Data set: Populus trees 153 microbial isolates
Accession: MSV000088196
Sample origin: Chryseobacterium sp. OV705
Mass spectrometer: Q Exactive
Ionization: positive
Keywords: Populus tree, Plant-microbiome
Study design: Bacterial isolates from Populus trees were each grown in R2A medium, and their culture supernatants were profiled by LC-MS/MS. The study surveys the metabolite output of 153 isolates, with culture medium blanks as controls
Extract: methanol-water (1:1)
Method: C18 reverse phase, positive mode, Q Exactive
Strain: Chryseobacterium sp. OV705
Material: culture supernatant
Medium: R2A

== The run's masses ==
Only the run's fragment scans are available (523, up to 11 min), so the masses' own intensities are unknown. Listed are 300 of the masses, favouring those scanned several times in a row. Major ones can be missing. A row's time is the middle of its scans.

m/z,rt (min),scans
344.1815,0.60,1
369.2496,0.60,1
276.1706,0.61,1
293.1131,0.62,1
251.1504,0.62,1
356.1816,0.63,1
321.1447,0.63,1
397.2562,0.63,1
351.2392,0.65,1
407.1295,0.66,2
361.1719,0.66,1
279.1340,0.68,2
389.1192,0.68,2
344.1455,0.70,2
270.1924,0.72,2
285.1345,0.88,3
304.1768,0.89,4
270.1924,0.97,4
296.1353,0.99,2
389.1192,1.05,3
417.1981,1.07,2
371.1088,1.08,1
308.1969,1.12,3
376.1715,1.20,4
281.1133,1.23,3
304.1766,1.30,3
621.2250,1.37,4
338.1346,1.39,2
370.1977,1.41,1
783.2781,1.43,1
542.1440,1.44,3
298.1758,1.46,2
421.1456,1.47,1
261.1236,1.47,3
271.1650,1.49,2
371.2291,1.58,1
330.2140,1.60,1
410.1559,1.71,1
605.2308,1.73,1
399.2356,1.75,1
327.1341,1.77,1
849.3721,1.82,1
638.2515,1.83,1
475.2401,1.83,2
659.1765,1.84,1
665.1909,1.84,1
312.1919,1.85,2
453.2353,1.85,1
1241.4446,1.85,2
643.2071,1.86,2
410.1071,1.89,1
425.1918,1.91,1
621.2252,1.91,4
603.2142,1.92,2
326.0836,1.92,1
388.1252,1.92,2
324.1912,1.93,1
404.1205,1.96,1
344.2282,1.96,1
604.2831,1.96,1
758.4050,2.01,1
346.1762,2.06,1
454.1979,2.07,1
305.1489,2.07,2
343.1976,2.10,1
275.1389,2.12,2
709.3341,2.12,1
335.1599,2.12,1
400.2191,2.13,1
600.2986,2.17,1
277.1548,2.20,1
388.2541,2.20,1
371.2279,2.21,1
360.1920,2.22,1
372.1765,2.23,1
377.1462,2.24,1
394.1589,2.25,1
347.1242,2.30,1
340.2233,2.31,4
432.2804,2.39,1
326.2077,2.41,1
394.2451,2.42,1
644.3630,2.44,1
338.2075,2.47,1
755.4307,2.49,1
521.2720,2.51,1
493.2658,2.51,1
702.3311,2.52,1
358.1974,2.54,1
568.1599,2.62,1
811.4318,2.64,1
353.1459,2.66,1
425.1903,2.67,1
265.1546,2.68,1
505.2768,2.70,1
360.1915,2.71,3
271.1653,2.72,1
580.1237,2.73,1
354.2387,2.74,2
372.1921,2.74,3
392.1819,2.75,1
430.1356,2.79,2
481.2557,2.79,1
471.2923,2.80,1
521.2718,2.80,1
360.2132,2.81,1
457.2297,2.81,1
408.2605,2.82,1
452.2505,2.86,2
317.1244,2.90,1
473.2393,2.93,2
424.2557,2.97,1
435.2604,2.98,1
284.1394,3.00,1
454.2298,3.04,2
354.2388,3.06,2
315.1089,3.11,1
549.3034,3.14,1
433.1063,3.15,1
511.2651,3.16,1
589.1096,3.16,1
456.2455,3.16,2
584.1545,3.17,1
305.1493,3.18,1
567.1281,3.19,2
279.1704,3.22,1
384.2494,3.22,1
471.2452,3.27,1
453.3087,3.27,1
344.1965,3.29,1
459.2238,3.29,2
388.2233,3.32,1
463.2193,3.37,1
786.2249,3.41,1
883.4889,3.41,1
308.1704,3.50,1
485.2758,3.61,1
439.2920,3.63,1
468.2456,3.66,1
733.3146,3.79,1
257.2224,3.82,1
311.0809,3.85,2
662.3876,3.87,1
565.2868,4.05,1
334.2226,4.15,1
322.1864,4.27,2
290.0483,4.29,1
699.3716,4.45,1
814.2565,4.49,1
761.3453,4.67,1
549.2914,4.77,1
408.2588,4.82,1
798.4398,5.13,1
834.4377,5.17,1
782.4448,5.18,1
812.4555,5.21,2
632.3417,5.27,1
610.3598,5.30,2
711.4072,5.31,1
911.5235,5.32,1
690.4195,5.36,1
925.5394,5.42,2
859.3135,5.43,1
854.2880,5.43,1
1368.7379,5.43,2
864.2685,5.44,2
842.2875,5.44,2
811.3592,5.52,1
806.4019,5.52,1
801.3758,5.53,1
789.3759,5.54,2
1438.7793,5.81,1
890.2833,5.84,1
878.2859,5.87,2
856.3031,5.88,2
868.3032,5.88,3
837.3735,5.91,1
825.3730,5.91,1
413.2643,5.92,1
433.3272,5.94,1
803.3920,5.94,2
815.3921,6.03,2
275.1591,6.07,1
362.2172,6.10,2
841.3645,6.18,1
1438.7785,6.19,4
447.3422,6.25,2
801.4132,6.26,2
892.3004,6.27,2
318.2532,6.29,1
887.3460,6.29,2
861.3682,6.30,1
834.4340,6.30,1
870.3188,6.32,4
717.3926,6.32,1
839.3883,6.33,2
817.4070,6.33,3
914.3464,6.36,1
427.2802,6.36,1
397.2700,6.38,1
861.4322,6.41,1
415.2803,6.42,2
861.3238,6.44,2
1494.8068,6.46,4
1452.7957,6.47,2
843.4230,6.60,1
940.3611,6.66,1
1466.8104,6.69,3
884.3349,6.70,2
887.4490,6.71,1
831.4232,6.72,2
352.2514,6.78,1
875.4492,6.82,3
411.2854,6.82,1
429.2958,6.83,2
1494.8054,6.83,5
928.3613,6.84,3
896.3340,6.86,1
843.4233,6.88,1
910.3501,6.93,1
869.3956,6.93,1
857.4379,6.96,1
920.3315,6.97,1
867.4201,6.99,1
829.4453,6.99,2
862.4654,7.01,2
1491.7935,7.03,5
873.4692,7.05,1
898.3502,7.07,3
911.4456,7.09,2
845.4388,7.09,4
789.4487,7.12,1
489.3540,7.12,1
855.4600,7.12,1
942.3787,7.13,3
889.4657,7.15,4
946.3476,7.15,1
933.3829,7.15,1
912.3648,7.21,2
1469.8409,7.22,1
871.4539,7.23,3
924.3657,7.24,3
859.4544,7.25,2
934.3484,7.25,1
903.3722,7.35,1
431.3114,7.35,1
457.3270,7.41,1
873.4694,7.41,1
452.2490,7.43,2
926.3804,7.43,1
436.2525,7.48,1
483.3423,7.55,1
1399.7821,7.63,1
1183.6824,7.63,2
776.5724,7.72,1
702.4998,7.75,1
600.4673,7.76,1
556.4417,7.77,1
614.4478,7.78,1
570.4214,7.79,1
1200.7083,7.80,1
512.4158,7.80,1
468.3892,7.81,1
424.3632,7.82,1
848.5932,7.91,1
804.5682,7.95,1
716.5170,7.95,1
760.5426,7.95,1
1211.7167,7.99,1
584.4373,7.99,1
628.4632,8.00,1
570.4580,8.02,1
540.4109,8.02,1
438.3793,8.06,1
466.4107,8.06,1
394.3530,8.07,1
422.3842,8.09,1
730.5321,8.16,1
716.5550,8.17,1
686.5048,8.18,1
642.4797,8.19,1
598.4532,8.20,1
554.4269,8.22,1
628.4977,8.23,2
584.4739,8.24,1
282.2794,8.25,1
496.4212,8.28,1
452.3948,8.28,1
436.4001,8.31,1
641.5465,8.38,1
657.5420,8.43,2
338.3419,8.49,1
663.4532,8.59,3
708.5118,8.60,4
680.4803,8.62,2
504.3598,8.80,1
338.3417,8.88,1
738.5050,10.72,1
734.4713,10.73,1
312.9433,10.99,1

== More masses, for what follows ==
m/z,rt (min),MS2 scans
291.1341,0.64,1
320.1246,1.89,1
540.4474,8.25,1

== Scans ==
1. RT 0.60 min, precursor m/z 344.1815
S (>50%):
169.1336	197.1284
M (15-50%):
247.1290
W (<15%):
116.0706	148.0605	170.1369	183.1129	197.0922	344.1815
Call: [M+H]+ of C15H25N3O6; a weak lead is Pro-Val-Glu, CC(C)C(NC(=O)C1CCCN1)C(=O)NC(CCC(=O)O)C(=O)O or something close to it.

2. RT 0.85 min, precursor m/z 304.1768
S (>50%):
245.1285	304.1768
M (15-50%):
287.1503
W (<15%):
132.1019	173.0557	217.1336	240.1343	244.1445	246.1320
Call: [M+H]+ of C15H21N5O2; a weak lead is N=C(N)NCCCC1NC(=O)C(Cc2ccccc2)NC1=O or something close to it.

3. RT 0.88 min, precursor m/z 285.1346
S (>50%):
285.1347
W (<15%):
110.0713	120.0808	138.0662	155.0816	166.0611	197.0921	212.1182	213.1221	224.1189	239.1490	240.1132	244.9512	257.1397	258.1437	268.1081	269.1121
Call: [M+H]+ of C15H16N4O2; a weak lead is CYCLO(-HIS-PHE), O=C1NC(Cc2cnc[nH]2)C(=O)NC1Cc1ccccc1 or something close to it.

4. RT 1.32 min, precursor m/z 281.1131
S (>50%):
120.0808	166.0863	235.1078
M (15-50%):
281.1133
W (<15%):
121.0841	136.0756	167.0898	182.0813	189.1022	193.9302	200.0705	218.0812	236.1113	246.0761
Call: Level 3: C13H16N2O5 | [M+H]+ | Asp-Phe or isomer | O=C(O)C(Cc1ccccc1)N=C(O)C(N)CC(=O)O

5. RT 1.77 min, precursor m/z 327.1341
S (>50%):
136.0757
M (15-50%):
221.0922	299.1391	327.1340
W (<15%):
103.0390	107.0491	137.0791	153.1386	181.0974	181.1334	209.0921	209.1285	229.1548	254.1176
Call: [M+H]+ of C18H18N2O4; a weak lead is O=C1NC(Cc2ccc(O)cc2)C(=O)NC1Cc1ccc(O)cc1 or something close to it.

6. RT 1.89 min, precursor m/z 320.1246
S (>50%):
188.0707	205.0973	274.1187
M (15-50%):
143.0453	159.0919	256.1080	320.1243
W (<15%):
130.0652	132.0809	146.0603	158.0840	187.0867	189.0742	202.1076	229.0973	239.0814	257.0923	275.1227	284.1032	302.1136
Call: [M+H]+ of C15H17N3O5; a weak lead is NC(CC(=O)NC(Cc1c[nH]c2ccccc12)C(=O)O)C(=O)O or something close to it. Class: Carboxylic acids and derivatives.
Chance of each structure for C15H17N3O5 [M+H]+: NC(CC(=O)NC(Cc1c[nH]c2ccccc12)C(=O)O)C(=O)O 40%; aspartyltryptophan, NC(CC(=O)O)C(=O)NC(Cc1c[nH]c2ccccc12)C(=O)O 21%; something else 39%

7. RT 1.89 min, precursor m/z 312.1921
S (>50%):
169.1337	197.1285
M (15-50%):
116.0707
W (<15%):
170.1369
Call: [M+H]+ of C15H25N3O4; a weak lead is Pro-Val-Pro, CC(C)C(NC(=O)C1CCCN1)C(=O)N1CCCC1C(=O)O or something close to it.
Chance of each structure for C15H25N3O4 [M+H]+: Pro-Val-Pro, CC(C)C(NC(=O)C1CCCN1)C(=O)N1CCCC1C(=O)O 30%; Val-pro-pro, CC(C)C(N)C(=O)N1CCCC1C(=O)N1CCCC1C(=O)O 11%; something else 59%

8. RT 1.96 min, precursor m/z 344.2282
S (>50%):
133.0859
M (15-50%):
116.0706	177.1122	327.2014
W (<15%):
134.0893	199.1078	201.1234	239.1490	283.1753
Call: Likely heptaethylene glycol, OCCOCCOCCOCCOCCOCCOCCO (C14H30O8, [M+NH4]+).
Chance of each structure for C14H30O8 [M+NH4]+: heptaethylene glycol, OCCOCCOCCOCCOCCOCCOCCO 80%; something else 20%

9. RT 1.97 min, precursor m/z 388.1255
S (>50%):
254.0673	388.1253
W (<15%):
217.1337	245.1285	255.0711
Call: [M+H]+ of C17H17N5O6; a weak lead is Cc1cc2nc3c(=O)[nH]c(=O)nc-3n(CC(O)C(O)C(O)CO)c2cc1C#N or something close to it.
Chance of each structure for C17H17N5O6 [M+H]+: Cc1cc2nc3c(=O)[nH]c(=O)nc-3n(CC(O)C(O)C(O)CO)c2cc1C#N 30%; [C-]#[N+]c1cc2c(cc1C)nc1c(=O)[nH]c(=O)nc-1n2CC(O)C(O)C(O)CO 16%; something else 54%

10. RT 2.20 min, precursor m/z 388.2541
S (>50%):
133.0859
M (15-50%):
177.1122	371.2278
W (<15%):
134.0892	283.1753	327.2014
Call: Octaethylene glycol, OCCOCCOCCOCCOCCOCCOCCOCCO; C16H34O9, [M+NH4]+. No standard was run.
Chance of each structure for C16H34O9 [M+NH4]+: Octaethylene glycol, OCCOCCOCCOCCOCCOCCOCCOCCO 91%; something else 9%

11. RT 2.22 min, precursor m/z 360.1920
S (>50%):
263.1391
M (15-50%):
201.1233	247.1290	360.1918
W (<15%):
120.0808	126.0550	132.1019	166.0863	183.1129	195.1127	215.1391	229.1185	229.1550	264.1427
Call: [M+H]+ of C19H25N3O4; a weak lead is Pro-Pro-Phe, O=C(O)C(Cc1ccccc1)NC(=O)C1CCCN1C(=O)C1CCCN1 or something close to it. Class: Polypeptides.

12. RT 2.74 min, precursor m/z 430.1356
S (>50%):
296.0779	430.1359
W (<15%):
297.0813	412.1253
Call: [M+H]+ of C19H19N5O7; best candidate, uncertain: O=c1[nH]c(=O)c2nc(-c3c[nH]c4ccccc34)c(=O)n(CC(O)C(O)C(O)CO)c2[nH]1.
Chance of each structure for C19H19N5O7 [M+H]+: O=c1[nH]c(=O)c2nc(-c3c[nH]c4ccccc34)c(=O)n(CC(O)C(O)C(O)CO)c2[nH]1 63%; something else 37%

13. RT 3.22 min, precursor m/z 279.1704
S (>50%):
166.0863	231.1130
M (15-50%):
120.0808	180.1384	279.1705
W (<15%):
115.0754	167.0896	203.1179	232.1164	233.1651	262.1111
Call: [M+H]+ of C15H22N2O3; a weak lead is H-Leu-Phe-OH, CC(C)CC(N)C(=O)NC(Cc1ccccc1)C(=O)O or something close to it.

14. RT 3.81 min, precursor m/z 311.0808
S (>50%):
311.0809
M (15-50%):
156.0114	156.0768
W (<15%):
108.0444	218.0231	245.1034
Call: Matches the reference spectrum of Sulfadimethoxine. Formula C12H14N4O4S, ion [M+H]+, structure COc1cc(NS(=O)(=O)c2ccc(N)cc2)nc(OC)n1.

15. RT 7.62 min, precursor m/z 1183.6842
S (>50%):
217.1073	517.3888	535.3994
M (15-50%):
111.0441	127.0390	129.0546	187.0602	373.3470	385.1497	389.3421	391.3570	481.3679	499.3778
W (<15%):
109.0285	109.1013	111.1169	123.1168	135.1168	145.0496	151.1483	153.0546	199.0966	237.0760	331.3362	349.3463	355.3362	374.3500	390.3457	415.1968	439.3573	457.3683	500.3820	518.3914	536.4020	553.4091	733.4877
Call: [M+H]+ of C58H102O24; a weak lead is CCCCCCCCCCCC(=O)OC1C(OC2C(C)OC3OC4C(OC(CCCCC)CCCCCCCCCC(=O)OC3C2O)OC(C)C(O)C4O)OC(C)C(OC2OC(C)C(O)C(O)C2O)C1OC1OC(CO)C(O)C(O)C1O or something close to it.

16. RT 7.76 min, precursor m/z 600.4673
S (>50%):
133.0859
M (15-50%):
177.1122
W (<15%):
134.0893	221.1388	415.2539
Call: [M+NH4]+ of C30H62O10; probably Polidocanol, CCCCCCCCCCCCOCCOCCOCCOCCOCCOCCOCCOCCOCCO or a near isomer. Class: Organooxygen compounds.

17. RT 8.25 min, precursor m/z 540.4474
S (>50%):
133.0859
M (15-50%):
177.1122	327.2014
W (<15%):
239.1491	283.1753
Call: [M+NH4]+ of C28H58O8; a weak lead is CCCCCCCCCCCCCCOCCOCCOCCOCCOCCOCCOCCO or something close to it.

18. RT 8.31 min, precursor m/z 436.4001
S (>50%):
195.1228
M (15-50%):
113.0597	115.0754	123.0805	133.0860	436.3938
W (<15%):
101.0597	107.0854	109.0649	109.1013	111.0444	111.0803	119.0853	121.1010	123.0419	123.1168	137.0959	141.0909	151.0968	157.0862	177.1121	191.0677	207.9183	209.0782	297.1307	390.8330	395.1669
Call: [M+NH4]+ of C24H50O5; a weak lead is 2-[2-[2-(2-hexadecoxyethoxy)ethoxy]ethoxy]ethanol, CCCCCCCCCCCCCCCCOCCOCCOCCOCCO or something close to it.

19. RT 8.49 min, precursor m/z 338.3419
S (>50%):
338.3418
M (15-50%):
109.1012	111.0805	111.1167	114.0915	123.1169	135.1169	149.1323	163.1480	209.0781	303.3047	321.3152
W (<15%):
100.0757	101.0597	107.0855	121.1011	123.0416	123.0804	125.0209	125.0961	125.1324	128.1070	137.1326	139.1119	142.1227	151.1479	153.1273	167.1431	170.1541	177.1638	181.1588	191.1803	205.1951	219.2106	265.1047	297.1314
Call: C22H43NO, [M+H]+: FA 22:1 amide or an isomer (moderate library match).

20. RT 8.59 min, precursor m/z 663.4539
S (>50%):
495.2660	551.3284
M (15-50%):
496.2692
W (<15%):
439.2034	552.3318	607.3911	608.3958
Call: Likely Tris(2,4-di-tert-butylphenyl)phosphate, CC(C)(C)c1ccc(OP(=O)(Oc2ccc(C(C)(C)C)cc2C(C)(C)C)Oc2ccc(C(C)(C)C)cc2C(C)(C)C)c(C(C)(C)C)c1 (C42H63O4P, [M+H]+).
Chance of each structure for C42H63O4P [M+H]+: Tris(2,4-di-tert-butylphenyl)phosphate, CC(C)(C)c1ccc(OP(=O)(Oc2ccc(C(C)(C)C)cc2C(C)(C)C)Oc2ccc(C(C)(C)C)cc2C(C)(C)C)c(C(C)(C)C)c1 84%; something else 16%

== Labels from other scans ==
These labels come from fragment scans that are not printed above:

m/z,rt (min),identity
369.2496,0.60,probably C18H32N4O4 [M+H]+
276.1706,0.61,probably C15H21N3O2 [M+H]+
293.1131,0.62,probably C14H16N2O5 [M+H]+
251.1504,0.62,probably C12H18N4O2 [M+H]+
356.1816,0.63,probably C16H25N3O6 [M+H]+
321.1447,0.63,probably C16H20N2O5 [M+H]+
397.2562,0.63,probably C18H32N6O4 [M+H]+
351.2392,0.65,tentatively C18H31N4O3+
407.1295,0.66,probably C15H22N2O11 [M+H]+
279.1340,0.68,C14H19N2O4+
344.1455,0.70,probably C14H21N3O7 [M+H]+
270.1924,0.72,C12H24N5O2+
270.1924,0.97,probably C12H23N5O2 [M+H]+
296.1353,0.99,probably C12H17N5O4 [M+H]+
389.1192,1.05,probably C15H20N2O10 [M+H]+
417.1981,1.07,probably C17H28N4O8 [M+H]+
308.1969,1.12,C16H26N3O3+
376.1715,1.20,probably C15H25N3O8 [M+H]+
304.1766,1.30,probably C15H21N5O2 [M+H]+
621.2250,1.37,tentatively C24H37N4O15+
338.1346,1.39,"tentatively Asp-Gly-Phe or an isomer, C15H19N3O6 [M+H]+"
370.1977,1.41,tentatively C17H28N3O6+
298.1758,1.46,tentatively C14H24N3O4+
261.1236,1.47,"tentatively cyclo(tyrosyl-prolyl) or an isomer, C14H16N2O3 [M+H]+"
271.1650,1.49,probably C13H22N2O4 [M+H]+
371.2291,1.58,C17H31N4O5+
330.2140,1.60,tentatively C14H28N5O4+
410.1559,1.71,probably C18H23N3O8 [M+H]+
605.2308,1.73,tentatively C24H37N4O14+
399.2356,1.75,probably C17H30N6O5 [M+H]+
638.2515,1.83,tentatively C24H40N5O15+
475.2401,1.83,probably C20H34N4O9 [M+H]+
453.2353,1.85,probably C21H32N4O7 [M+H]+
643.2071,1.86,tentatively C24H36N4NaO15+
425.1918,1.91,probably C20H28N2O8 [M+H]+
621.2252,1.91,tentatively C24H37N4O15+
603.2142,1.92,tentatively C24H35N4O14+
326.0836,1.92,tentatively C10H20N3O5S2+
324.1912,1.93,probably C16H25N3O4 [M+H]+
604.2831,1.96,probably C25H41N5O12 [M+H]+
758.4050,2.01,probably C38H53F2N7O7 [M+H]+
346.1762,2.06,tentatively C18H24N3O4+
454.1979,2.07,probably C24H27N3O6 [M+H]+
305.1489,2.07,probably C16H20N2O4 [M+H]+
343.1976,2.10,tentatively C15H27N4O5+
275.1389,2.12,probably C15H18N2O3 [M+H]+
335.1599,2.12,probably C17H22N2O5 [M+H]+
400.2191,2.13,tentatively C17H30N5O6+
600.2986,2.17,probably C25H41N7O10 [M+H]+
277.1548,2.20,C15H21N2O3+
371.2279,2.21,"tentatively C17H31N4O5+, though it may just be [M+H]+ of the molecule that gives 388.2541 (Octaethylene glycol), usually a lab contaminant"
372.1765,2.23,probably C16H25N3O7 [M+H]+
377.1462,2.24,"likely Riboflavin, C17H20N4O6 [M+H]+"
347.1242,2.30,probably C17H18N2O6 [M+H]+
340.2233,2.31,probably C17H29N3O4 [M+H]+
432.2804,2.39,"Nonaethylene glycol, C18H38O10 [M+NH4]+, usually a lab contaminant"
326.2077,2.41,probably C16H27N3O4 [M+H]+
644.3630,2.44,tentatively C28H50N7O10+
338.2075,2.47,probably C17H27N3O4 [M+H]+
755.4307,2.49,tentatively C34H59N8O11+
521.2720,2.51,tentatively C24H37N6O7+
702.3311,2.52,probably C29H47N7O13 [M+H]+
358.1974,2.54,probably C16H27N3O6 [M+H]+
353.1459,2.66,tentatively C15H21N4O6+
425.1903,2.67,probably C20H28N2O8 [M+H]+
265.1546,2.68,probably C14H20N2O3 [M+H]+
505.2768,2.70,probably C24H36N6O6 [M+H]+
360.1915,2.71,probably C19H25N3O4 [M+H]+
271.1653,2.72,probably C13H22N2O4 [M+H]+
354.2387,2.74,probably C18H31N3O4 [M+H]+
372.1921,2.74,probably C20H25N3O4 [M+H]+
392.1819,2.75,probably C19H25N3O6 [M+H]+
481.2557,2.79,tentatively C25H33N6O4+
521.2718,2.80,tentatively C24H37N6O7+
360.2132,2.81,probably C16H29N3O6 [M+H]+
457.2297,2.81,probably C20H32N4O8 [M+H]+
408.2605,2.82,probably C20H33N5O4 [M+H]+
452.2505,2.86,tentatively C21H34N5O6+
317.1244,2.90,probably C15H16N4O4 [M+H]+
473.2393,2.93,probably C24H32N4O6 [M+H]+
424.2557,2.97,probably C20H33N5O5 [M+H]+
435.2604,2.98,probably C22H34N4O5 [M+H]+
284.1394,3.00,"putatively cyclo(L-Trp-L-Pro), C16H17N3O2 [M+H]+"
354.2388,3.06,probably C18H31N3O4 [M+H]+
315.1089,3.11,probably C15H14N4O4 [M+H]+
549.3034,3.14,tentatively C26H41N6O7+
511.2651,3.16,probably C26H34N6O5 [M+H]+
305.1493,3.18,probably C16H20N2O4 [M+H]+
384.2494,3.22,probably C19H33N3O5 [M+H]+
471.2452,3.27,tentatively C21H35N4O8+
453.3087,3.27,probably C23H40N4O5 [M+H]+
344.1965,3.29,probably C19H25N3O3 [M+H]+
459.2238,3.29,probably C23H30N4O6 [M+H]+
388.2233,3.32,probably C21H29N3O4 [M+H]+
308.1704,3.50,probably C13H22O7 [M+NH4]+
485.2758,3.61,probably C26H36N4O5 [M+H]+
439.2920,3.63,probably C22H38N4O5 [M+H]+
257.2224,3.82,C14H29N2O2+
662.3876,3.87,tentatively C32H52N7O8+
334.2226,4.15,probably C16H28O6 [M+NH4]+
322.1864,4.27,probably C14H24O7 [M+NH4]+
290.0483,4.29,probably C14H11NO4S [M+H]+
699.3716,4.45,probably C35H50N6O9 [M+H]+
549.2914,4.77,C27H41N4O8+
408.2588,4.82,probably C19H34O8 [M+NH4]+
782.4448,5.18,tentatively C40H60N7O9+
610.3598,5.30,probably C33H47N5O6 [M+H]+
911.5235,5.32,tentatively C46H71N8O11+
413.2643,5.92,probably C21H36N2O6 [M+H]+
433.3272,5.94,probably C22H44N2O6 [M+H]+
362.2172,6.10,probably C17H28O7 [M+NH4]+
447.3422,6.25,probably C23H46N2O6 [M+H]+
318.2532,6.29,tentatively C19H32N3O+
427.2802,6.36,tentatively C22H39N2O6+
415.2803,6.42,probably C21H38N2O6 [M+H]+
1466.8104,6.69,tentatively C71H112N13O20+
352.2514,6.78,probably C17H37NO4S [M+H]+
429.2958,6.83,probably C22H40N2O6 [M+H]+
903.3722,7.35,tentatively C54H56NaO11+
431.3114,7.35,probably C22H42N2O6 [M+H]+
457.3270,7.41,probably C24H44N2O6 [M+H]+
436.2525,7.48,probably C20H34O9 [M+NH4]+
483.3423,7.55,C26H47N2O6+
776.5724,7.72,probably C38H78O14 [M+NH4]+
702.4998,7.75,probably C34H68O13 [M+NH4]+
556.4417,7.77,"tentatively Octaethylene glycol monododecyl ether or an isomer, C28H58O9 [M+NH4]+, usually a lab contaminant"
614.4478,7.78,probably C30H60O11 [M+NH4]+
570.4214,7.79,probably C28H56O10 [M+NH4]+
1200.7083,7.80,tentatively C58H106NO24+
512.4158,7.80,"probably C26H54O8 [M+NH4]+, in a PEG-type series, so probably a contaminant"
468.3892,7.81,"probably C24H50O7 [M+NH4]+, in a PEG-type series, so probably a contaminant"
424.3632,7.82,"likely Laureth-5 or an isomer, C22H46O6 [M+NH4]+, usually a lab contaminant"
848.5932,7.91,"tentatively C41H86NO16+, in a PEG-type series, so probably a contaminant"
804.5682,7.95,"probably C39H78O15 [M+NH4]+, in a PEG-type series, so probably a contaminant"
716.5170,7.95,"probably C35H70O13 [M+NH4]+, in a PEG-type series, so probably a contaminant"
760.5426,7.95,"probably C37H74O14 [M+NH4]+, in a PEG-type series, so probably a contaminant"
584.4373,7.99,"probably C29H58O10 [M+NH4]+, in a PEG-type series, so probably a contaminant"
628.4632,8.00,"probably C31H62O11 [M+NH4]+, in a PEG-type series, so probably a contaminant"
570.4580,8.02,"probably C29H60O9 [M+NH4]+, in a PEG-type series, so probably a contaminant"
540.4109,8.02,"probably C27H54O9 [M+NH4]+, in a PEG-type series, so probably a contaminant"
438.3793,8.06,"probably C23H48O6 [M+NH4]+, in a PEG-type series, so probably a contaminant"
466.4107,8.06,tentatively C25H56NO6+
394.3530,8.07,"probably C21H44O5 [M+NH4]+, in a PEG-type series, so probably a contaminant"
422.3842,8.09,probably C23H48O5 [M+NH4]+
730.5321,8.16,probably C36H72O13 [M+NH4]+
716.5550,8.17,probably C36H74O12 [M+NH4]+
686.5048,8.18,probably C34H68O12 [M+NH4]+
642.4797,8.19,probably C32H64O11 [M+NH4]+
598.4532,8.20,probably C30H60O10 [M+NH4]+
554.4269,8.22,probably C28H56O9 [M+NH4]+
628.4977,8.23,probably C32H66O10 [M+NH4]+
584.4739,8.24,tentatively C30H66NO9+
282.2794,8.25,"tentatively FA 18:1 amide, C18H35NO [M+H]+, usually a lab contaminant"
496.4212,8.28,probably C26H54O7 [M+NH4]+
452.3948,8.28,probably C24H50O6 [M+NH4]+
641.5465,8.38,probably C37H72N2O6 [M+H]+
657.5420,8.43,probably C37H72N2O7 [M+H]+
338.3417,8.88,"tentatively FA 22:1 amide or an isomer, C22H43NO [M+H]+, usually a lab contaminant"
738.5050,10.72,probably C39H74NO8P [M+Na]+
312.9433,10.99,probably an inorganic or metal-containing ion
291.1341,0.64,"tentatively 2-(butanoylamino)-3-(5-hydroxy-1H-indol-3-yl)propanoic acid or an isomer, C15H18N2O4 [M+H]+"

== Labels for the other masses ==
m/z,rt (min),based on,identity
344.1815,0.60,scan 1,"tentatively Pro-Val-Glu or an isomer, C15H25N3O6 [M+H]+"
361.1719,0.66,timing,probably [M+NH4]+ of the molecule that gives 344.1455 (C14H21N3O7)
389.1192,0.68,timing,probably [M+H-H2O]+ of the molecule that gives 407.1295 (C15H22N2O11)
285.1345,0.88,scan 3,"tentatively CYCLO(-HIS-PHE) or an isomer, C15H16N4O2 [M+H]+"
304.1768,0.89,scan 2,"tentatively N=C(N)NCCCC1NC(=O)C(Cc2ccccc2)NC1=O or an isomer, C15H21N5O2 [M+H]+"
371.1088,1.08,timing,probably [M+H-H2O]+ of the molecule that gives 389.1192 (C15H20N2O10)
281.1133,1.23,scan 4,"tentatively Asp-Phe or an isomer, C13H16N2O5 [M+H]+"
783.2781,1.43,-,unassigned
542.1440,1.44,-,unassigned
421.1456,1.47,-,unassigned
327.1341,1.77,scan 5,"tentatively O=C1NC(Cc2ccc(O)cc2)C(=O)NC1Cc1ccc(O)cc1 or an isomer, C18H18N2O4 [M+H]+"
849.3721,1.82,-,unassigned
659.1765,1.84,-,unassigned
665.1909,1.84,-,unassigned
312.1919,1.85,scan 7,"tentatively Pro-Val-Pro or an isomer, C15H25N3O4 [M+H]+"
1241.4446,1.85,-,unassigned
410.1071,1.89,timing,probably [M+Na]+ of the molecule that gives 388.1252 (C17H17N5O6)
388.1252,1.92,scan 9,"tentatively Cc1cc2nc3c(=O)[nH]c(=O)nc-3n(CC(O)C(O)C(O)CO)c2cc1C#N or an isomer, C17H17N5O6 [M+H]+"
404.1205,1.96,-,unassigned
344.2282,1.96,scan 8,"likely heptaethylene glycol, C14H30O8 [M+NH4]+, usually a lab contaminant"
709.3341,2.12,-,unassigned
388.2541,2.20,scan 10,"Octaethylene glycol, C16H34O9 [M+NH4]+, usually a lab contaminant"
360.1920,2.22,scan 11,"tentatively Pro-Pro-Phe or an isomer, C19H25N3O4 [M+H]+"
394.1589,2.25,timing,probably [M+Na]+ of the molecule that gives 372.1765 (C16H25N3O7)
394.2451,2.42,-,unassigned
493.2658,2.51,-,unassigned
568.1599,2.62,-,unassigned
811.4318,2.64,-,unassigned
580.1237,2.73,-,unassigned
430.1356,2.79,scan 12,"tentatively O=c1[nH]c(=O)c2nc(-c3c[nH]c4ccccc34)c(=O)n(CC(O)C(O)C(O)CO)c2[nH]1, C19H19N5O7 [M+H]+"
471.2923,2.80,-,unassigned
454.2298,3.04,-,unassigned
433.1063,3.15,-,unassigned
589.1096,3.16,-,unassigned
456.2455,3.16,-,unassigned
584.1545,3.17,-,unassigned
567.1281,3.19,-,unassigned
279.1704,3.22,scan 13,"tentatively H-Leu-Phe-OH or an isomer, C15H22N2O3 [M+H]+"
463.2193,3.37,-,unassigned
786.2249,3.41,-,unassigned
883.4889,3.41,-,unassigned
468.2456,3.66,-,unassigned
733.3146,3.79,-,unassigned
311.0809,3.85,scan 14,"putatively Sulfadimethoxine, C12H14N4O4S [M+H]+, often an added standard"
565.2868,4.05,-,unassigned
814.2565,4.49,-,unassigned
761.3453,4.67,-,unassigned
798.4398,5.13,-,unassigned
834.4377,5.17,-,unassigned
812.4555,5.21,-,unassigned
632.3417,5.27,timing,probably [M+Na]+ of the molecule that gives 610.3598 (C33H47N5O6)
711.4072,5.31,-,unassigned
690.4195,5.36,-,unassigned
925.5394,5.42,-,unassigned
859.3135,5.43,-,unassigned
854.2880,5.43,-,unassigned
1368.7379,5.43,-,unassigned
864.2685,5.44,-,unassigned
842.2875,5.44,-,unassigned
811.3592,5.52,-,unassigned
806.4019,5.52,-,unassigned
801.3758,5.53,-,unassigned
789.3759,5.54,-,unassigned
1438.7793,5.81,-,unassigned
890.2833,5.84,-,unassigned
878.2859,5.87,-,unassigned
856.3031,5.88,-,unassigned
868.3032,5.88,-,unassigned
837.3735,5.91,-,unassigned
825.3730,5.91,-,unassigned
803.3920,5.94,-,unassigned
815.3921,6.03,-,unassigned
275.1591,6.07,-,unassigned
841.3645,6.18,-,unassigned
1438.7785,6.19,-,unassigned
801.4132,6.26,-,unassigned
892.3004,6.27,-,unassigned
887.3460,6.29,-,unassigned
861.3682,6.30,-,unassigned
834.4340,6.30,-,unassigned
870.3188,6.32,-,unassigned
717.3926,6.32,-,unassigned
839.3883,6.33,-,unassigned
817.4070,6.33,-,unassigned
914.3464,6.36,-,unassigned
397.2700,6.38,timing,probably [M+H-H2O]+ of the molecule that gives 415.2803 (C21H38N2O6)
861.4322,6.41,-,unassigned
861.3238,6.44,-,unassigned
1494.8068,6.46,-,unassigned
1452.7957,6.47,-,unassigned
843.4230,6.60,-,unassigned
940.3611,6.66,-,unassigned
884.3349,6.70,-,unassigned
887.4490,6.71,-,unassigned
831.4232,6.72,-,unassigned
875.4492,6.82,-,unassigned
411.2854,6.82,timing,probably [M+H-H2O]+ of the molecule that gives 429.2958 (C22H40N2O6)
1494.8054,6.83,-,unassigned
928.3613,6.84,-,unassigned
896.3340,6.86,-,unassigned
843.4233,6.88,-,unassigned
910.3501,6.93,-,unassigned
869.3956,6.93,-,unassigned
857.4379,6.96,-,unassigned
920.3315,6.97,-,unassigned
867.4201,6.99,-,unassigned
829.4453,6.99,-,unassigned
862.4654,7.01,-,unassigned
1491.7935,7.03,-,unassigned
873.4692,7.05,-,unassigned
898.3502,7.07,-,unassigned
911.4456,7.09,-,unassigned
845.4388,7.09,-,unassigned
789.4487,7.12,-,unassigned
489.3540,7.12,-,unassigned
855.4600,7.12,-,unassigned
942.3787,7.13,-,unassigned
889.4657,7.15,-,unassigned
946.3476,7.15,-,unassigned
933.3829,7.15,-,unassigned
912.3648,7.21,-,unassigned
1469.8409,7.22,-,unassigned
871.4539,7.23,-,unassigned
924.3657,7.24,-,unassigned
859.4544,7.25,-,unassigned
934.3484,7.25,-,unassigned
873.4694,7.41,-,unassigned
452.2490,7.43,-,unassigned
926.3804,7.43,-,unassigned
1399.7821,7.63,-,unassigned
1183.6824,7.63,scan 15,"tentatively CCCCCCCCCCCC(=O)OC1C(OC2C(C)OC3OC4C(OC(CCCCC)CCCCCCCCCC(=O)OC3C2O)OC(C)C(O)C4O)OC(C)C(OC2OC(C)C(O)C(O)C2O)C1OC1OC(CO)C(O)C(O)C1O or an isomer, C58H102O24 [M+H]+"
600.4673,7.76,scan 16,"likely Polidocanol or an isomer, C30H62O10 [M+NH4]+, usually a lab contaminant"
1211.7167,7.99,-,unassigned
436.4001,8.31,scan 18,"tentatively 2-[2-[2-(2-hexadecoxyethoxy)ethoxy]ethoxy]ethanol or an isomer, C24H50O5 [M+NH4]+, usually a lab contaminant"
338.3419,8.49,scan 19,"tentatively FA 22:1 amide or an isomer, C22H43NO [M+H]+, usually a lab contaminant"
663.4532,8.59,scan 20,"likely Tris(2,4-di-tert-butylphenyl)phosphate, C42H63O4P [M+H]+, usually a lab contaminant"
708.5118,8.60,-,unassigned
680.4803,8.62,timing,"probably [M+NH4]+ of the molecule that gives 663.4532 (likely Tris(2,4-di-tert-butylphenyl)phosphate), usually a lab contaminant"
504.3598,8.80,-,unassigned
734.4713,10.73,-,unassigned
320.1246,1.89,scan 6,"tentatively NC(CC(=O)NC(Cc1c[nH]c2ccccc12)C(=O)O)C(=O)O or an isomer, C15H17N3O5 [M+H]+"
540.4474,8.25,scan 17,"tentatively CCCCCCCCCCCCCCOCCOCCOCCOCCOCCOCCOCCO or an isomer, C28H58O8 [M+NH4]+, usually a lab contaminant"

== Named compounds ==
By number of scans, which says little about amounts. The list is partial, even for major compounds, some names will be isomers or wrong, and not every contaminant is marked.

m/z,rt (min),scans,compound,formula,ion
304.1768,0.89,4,tentatively N=C(N)NCCCC1NC(=O)C(Cc2ccccc2)NC1=O or an isomer,C15H21N5O2,[M+H]+
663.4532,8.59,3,"likely Tris(2,4-di-tert-butylphenyl)phosphate, usually a lab contaminant",C42H63O4P,[M+H]+
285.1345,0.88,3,tentatively CYCLO(-HIS-PHE) or an isomer,C15H16N4O2,[M+H]+
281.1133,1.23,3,tentatively Asp-Phe or an isomer,C13H16N2O5,[M+H]+
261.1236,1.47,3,tentatively cyclo(tyrosyl-prolyl) or an isomer,C14H16N2O3,[M+H]+
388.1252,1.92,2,tentatively Cc1cc2nc3c(=O)[nH]c(=O)nc-3n(CC(O)C(O)C(O)CO)c2cc1C#N or an isomer,C17H17N5O6,[M+H]+
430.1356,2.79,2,tentatively O=c1[nH]c(=O)c2nc(-c3c[nH]c4ccccc34)c(=O)n(CC(O)C(O)C(O)CO)c2[nH]1,C19H19N5O7,[M+H]+
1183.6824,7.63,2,tentatively CCCCCCCCCCCC(=O)OC1C(OC2C(C)OC3OC4C(OC(CCCCC)CCCCCCCCCC(=O)OC3C2O)OC(C)C(O)C4O)OC(C)C(OC2OC(C)C(O)C(O)C2O)C1OC1OC(CO)C(O)C(O)C1O or an isomer,C58H102O24,[M+H]+
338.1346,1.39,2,tentatively Asp-Gly-Phe or an isomer,C15H19N3O6,[M+H]+
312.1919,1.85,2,tentatively Pro-Val-Pro or an isomer,C15H25N3O4,[M+H]+
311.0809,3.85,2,"putatively Sulfadimethoxine, often an added standard",C12H14N4O4S,[M+H]+
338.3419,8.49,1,"tentatively FA 22:1 amide or an isomer, usually a lab contaminant",C22H43NO,[M+H]+
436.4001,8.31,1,"tentatively 2-[2-[2-(2-hexadecoxyethoxy)ethoxy]ethoxy]ethanol or an isomer, usually a lab contaminant",C24H50O5,[M+NH4]+
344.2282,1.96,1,"likely heptaethylene glycol, usually a lab contaminant",C14H30O8,[M+NH4]+
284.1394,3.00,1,putatively cyclo(L-Trp-L-Pro),C16H17N3O2,[M+H]+
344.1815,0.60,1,tentatively Pro-Val-Glu or an isomer,C15H25N3O6,[M+H]+
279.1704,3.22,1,tentatively H-Leu-Phe-OH or an isomer,C15H22N2O3,[M+H]+
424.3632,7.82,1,"likely Laureth-5 or an isomer, usually a lab contaminant",C22H46O6,[M+NH4]+
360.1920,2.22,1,tentatively Pro-Pro-Phe or an isomer,C19H25N3O4,[M+H]+
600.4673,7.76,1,"likely Polidocanol or an isomer, usually a lab contaminant",C30H62O10,[M+NH4]+
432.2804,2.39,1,"Nonaethylene glycol, usually a lab contaminant",C18H38O10,[M+NH4]+
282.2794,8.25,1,"tentatively FA 18:1 amide, usually a lab contaminant",C18H35NO,[M+H]+
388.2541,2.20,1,"Octaethylene glycol, usually a lab contaminant",C16H34O9,[M+NH4]+
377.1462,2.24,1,likely Riboflavin,C17H20N4O6,[M+H]+
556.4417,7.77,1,"tentatively Octaethylene glycol monododecyl ether or an isomer, usually a lab contaminant",C28H58O9,[M+NH4]+
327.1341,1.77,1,tentatively O=C1NC(Cc2ccc(O)cc2)C(=O)NC1Cc1ccc(O)cc1 or an isomer,C18H18N2O4,[M+H]+
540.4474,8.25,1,"tentatively CCCCCCCCCCCCCCOCCOCCOCCOCCOCCOCCOCCO or an isomer, usually a lab contaminant",C28H58O8,[M+NH4]+
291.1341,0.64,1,tentatively 2-(butanoylamino)-3-(5-hydroxy-1H-indol-3-yl)propanoic acid or an isomer,C15H18N2O4,[M+H]+
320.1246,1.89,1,tentatively NC(CC(=O)NC(Cc1c[nH]c2ccccc12)C(=O)O)C(=O)O or an isomer,C15H17N3O5,[M+H]+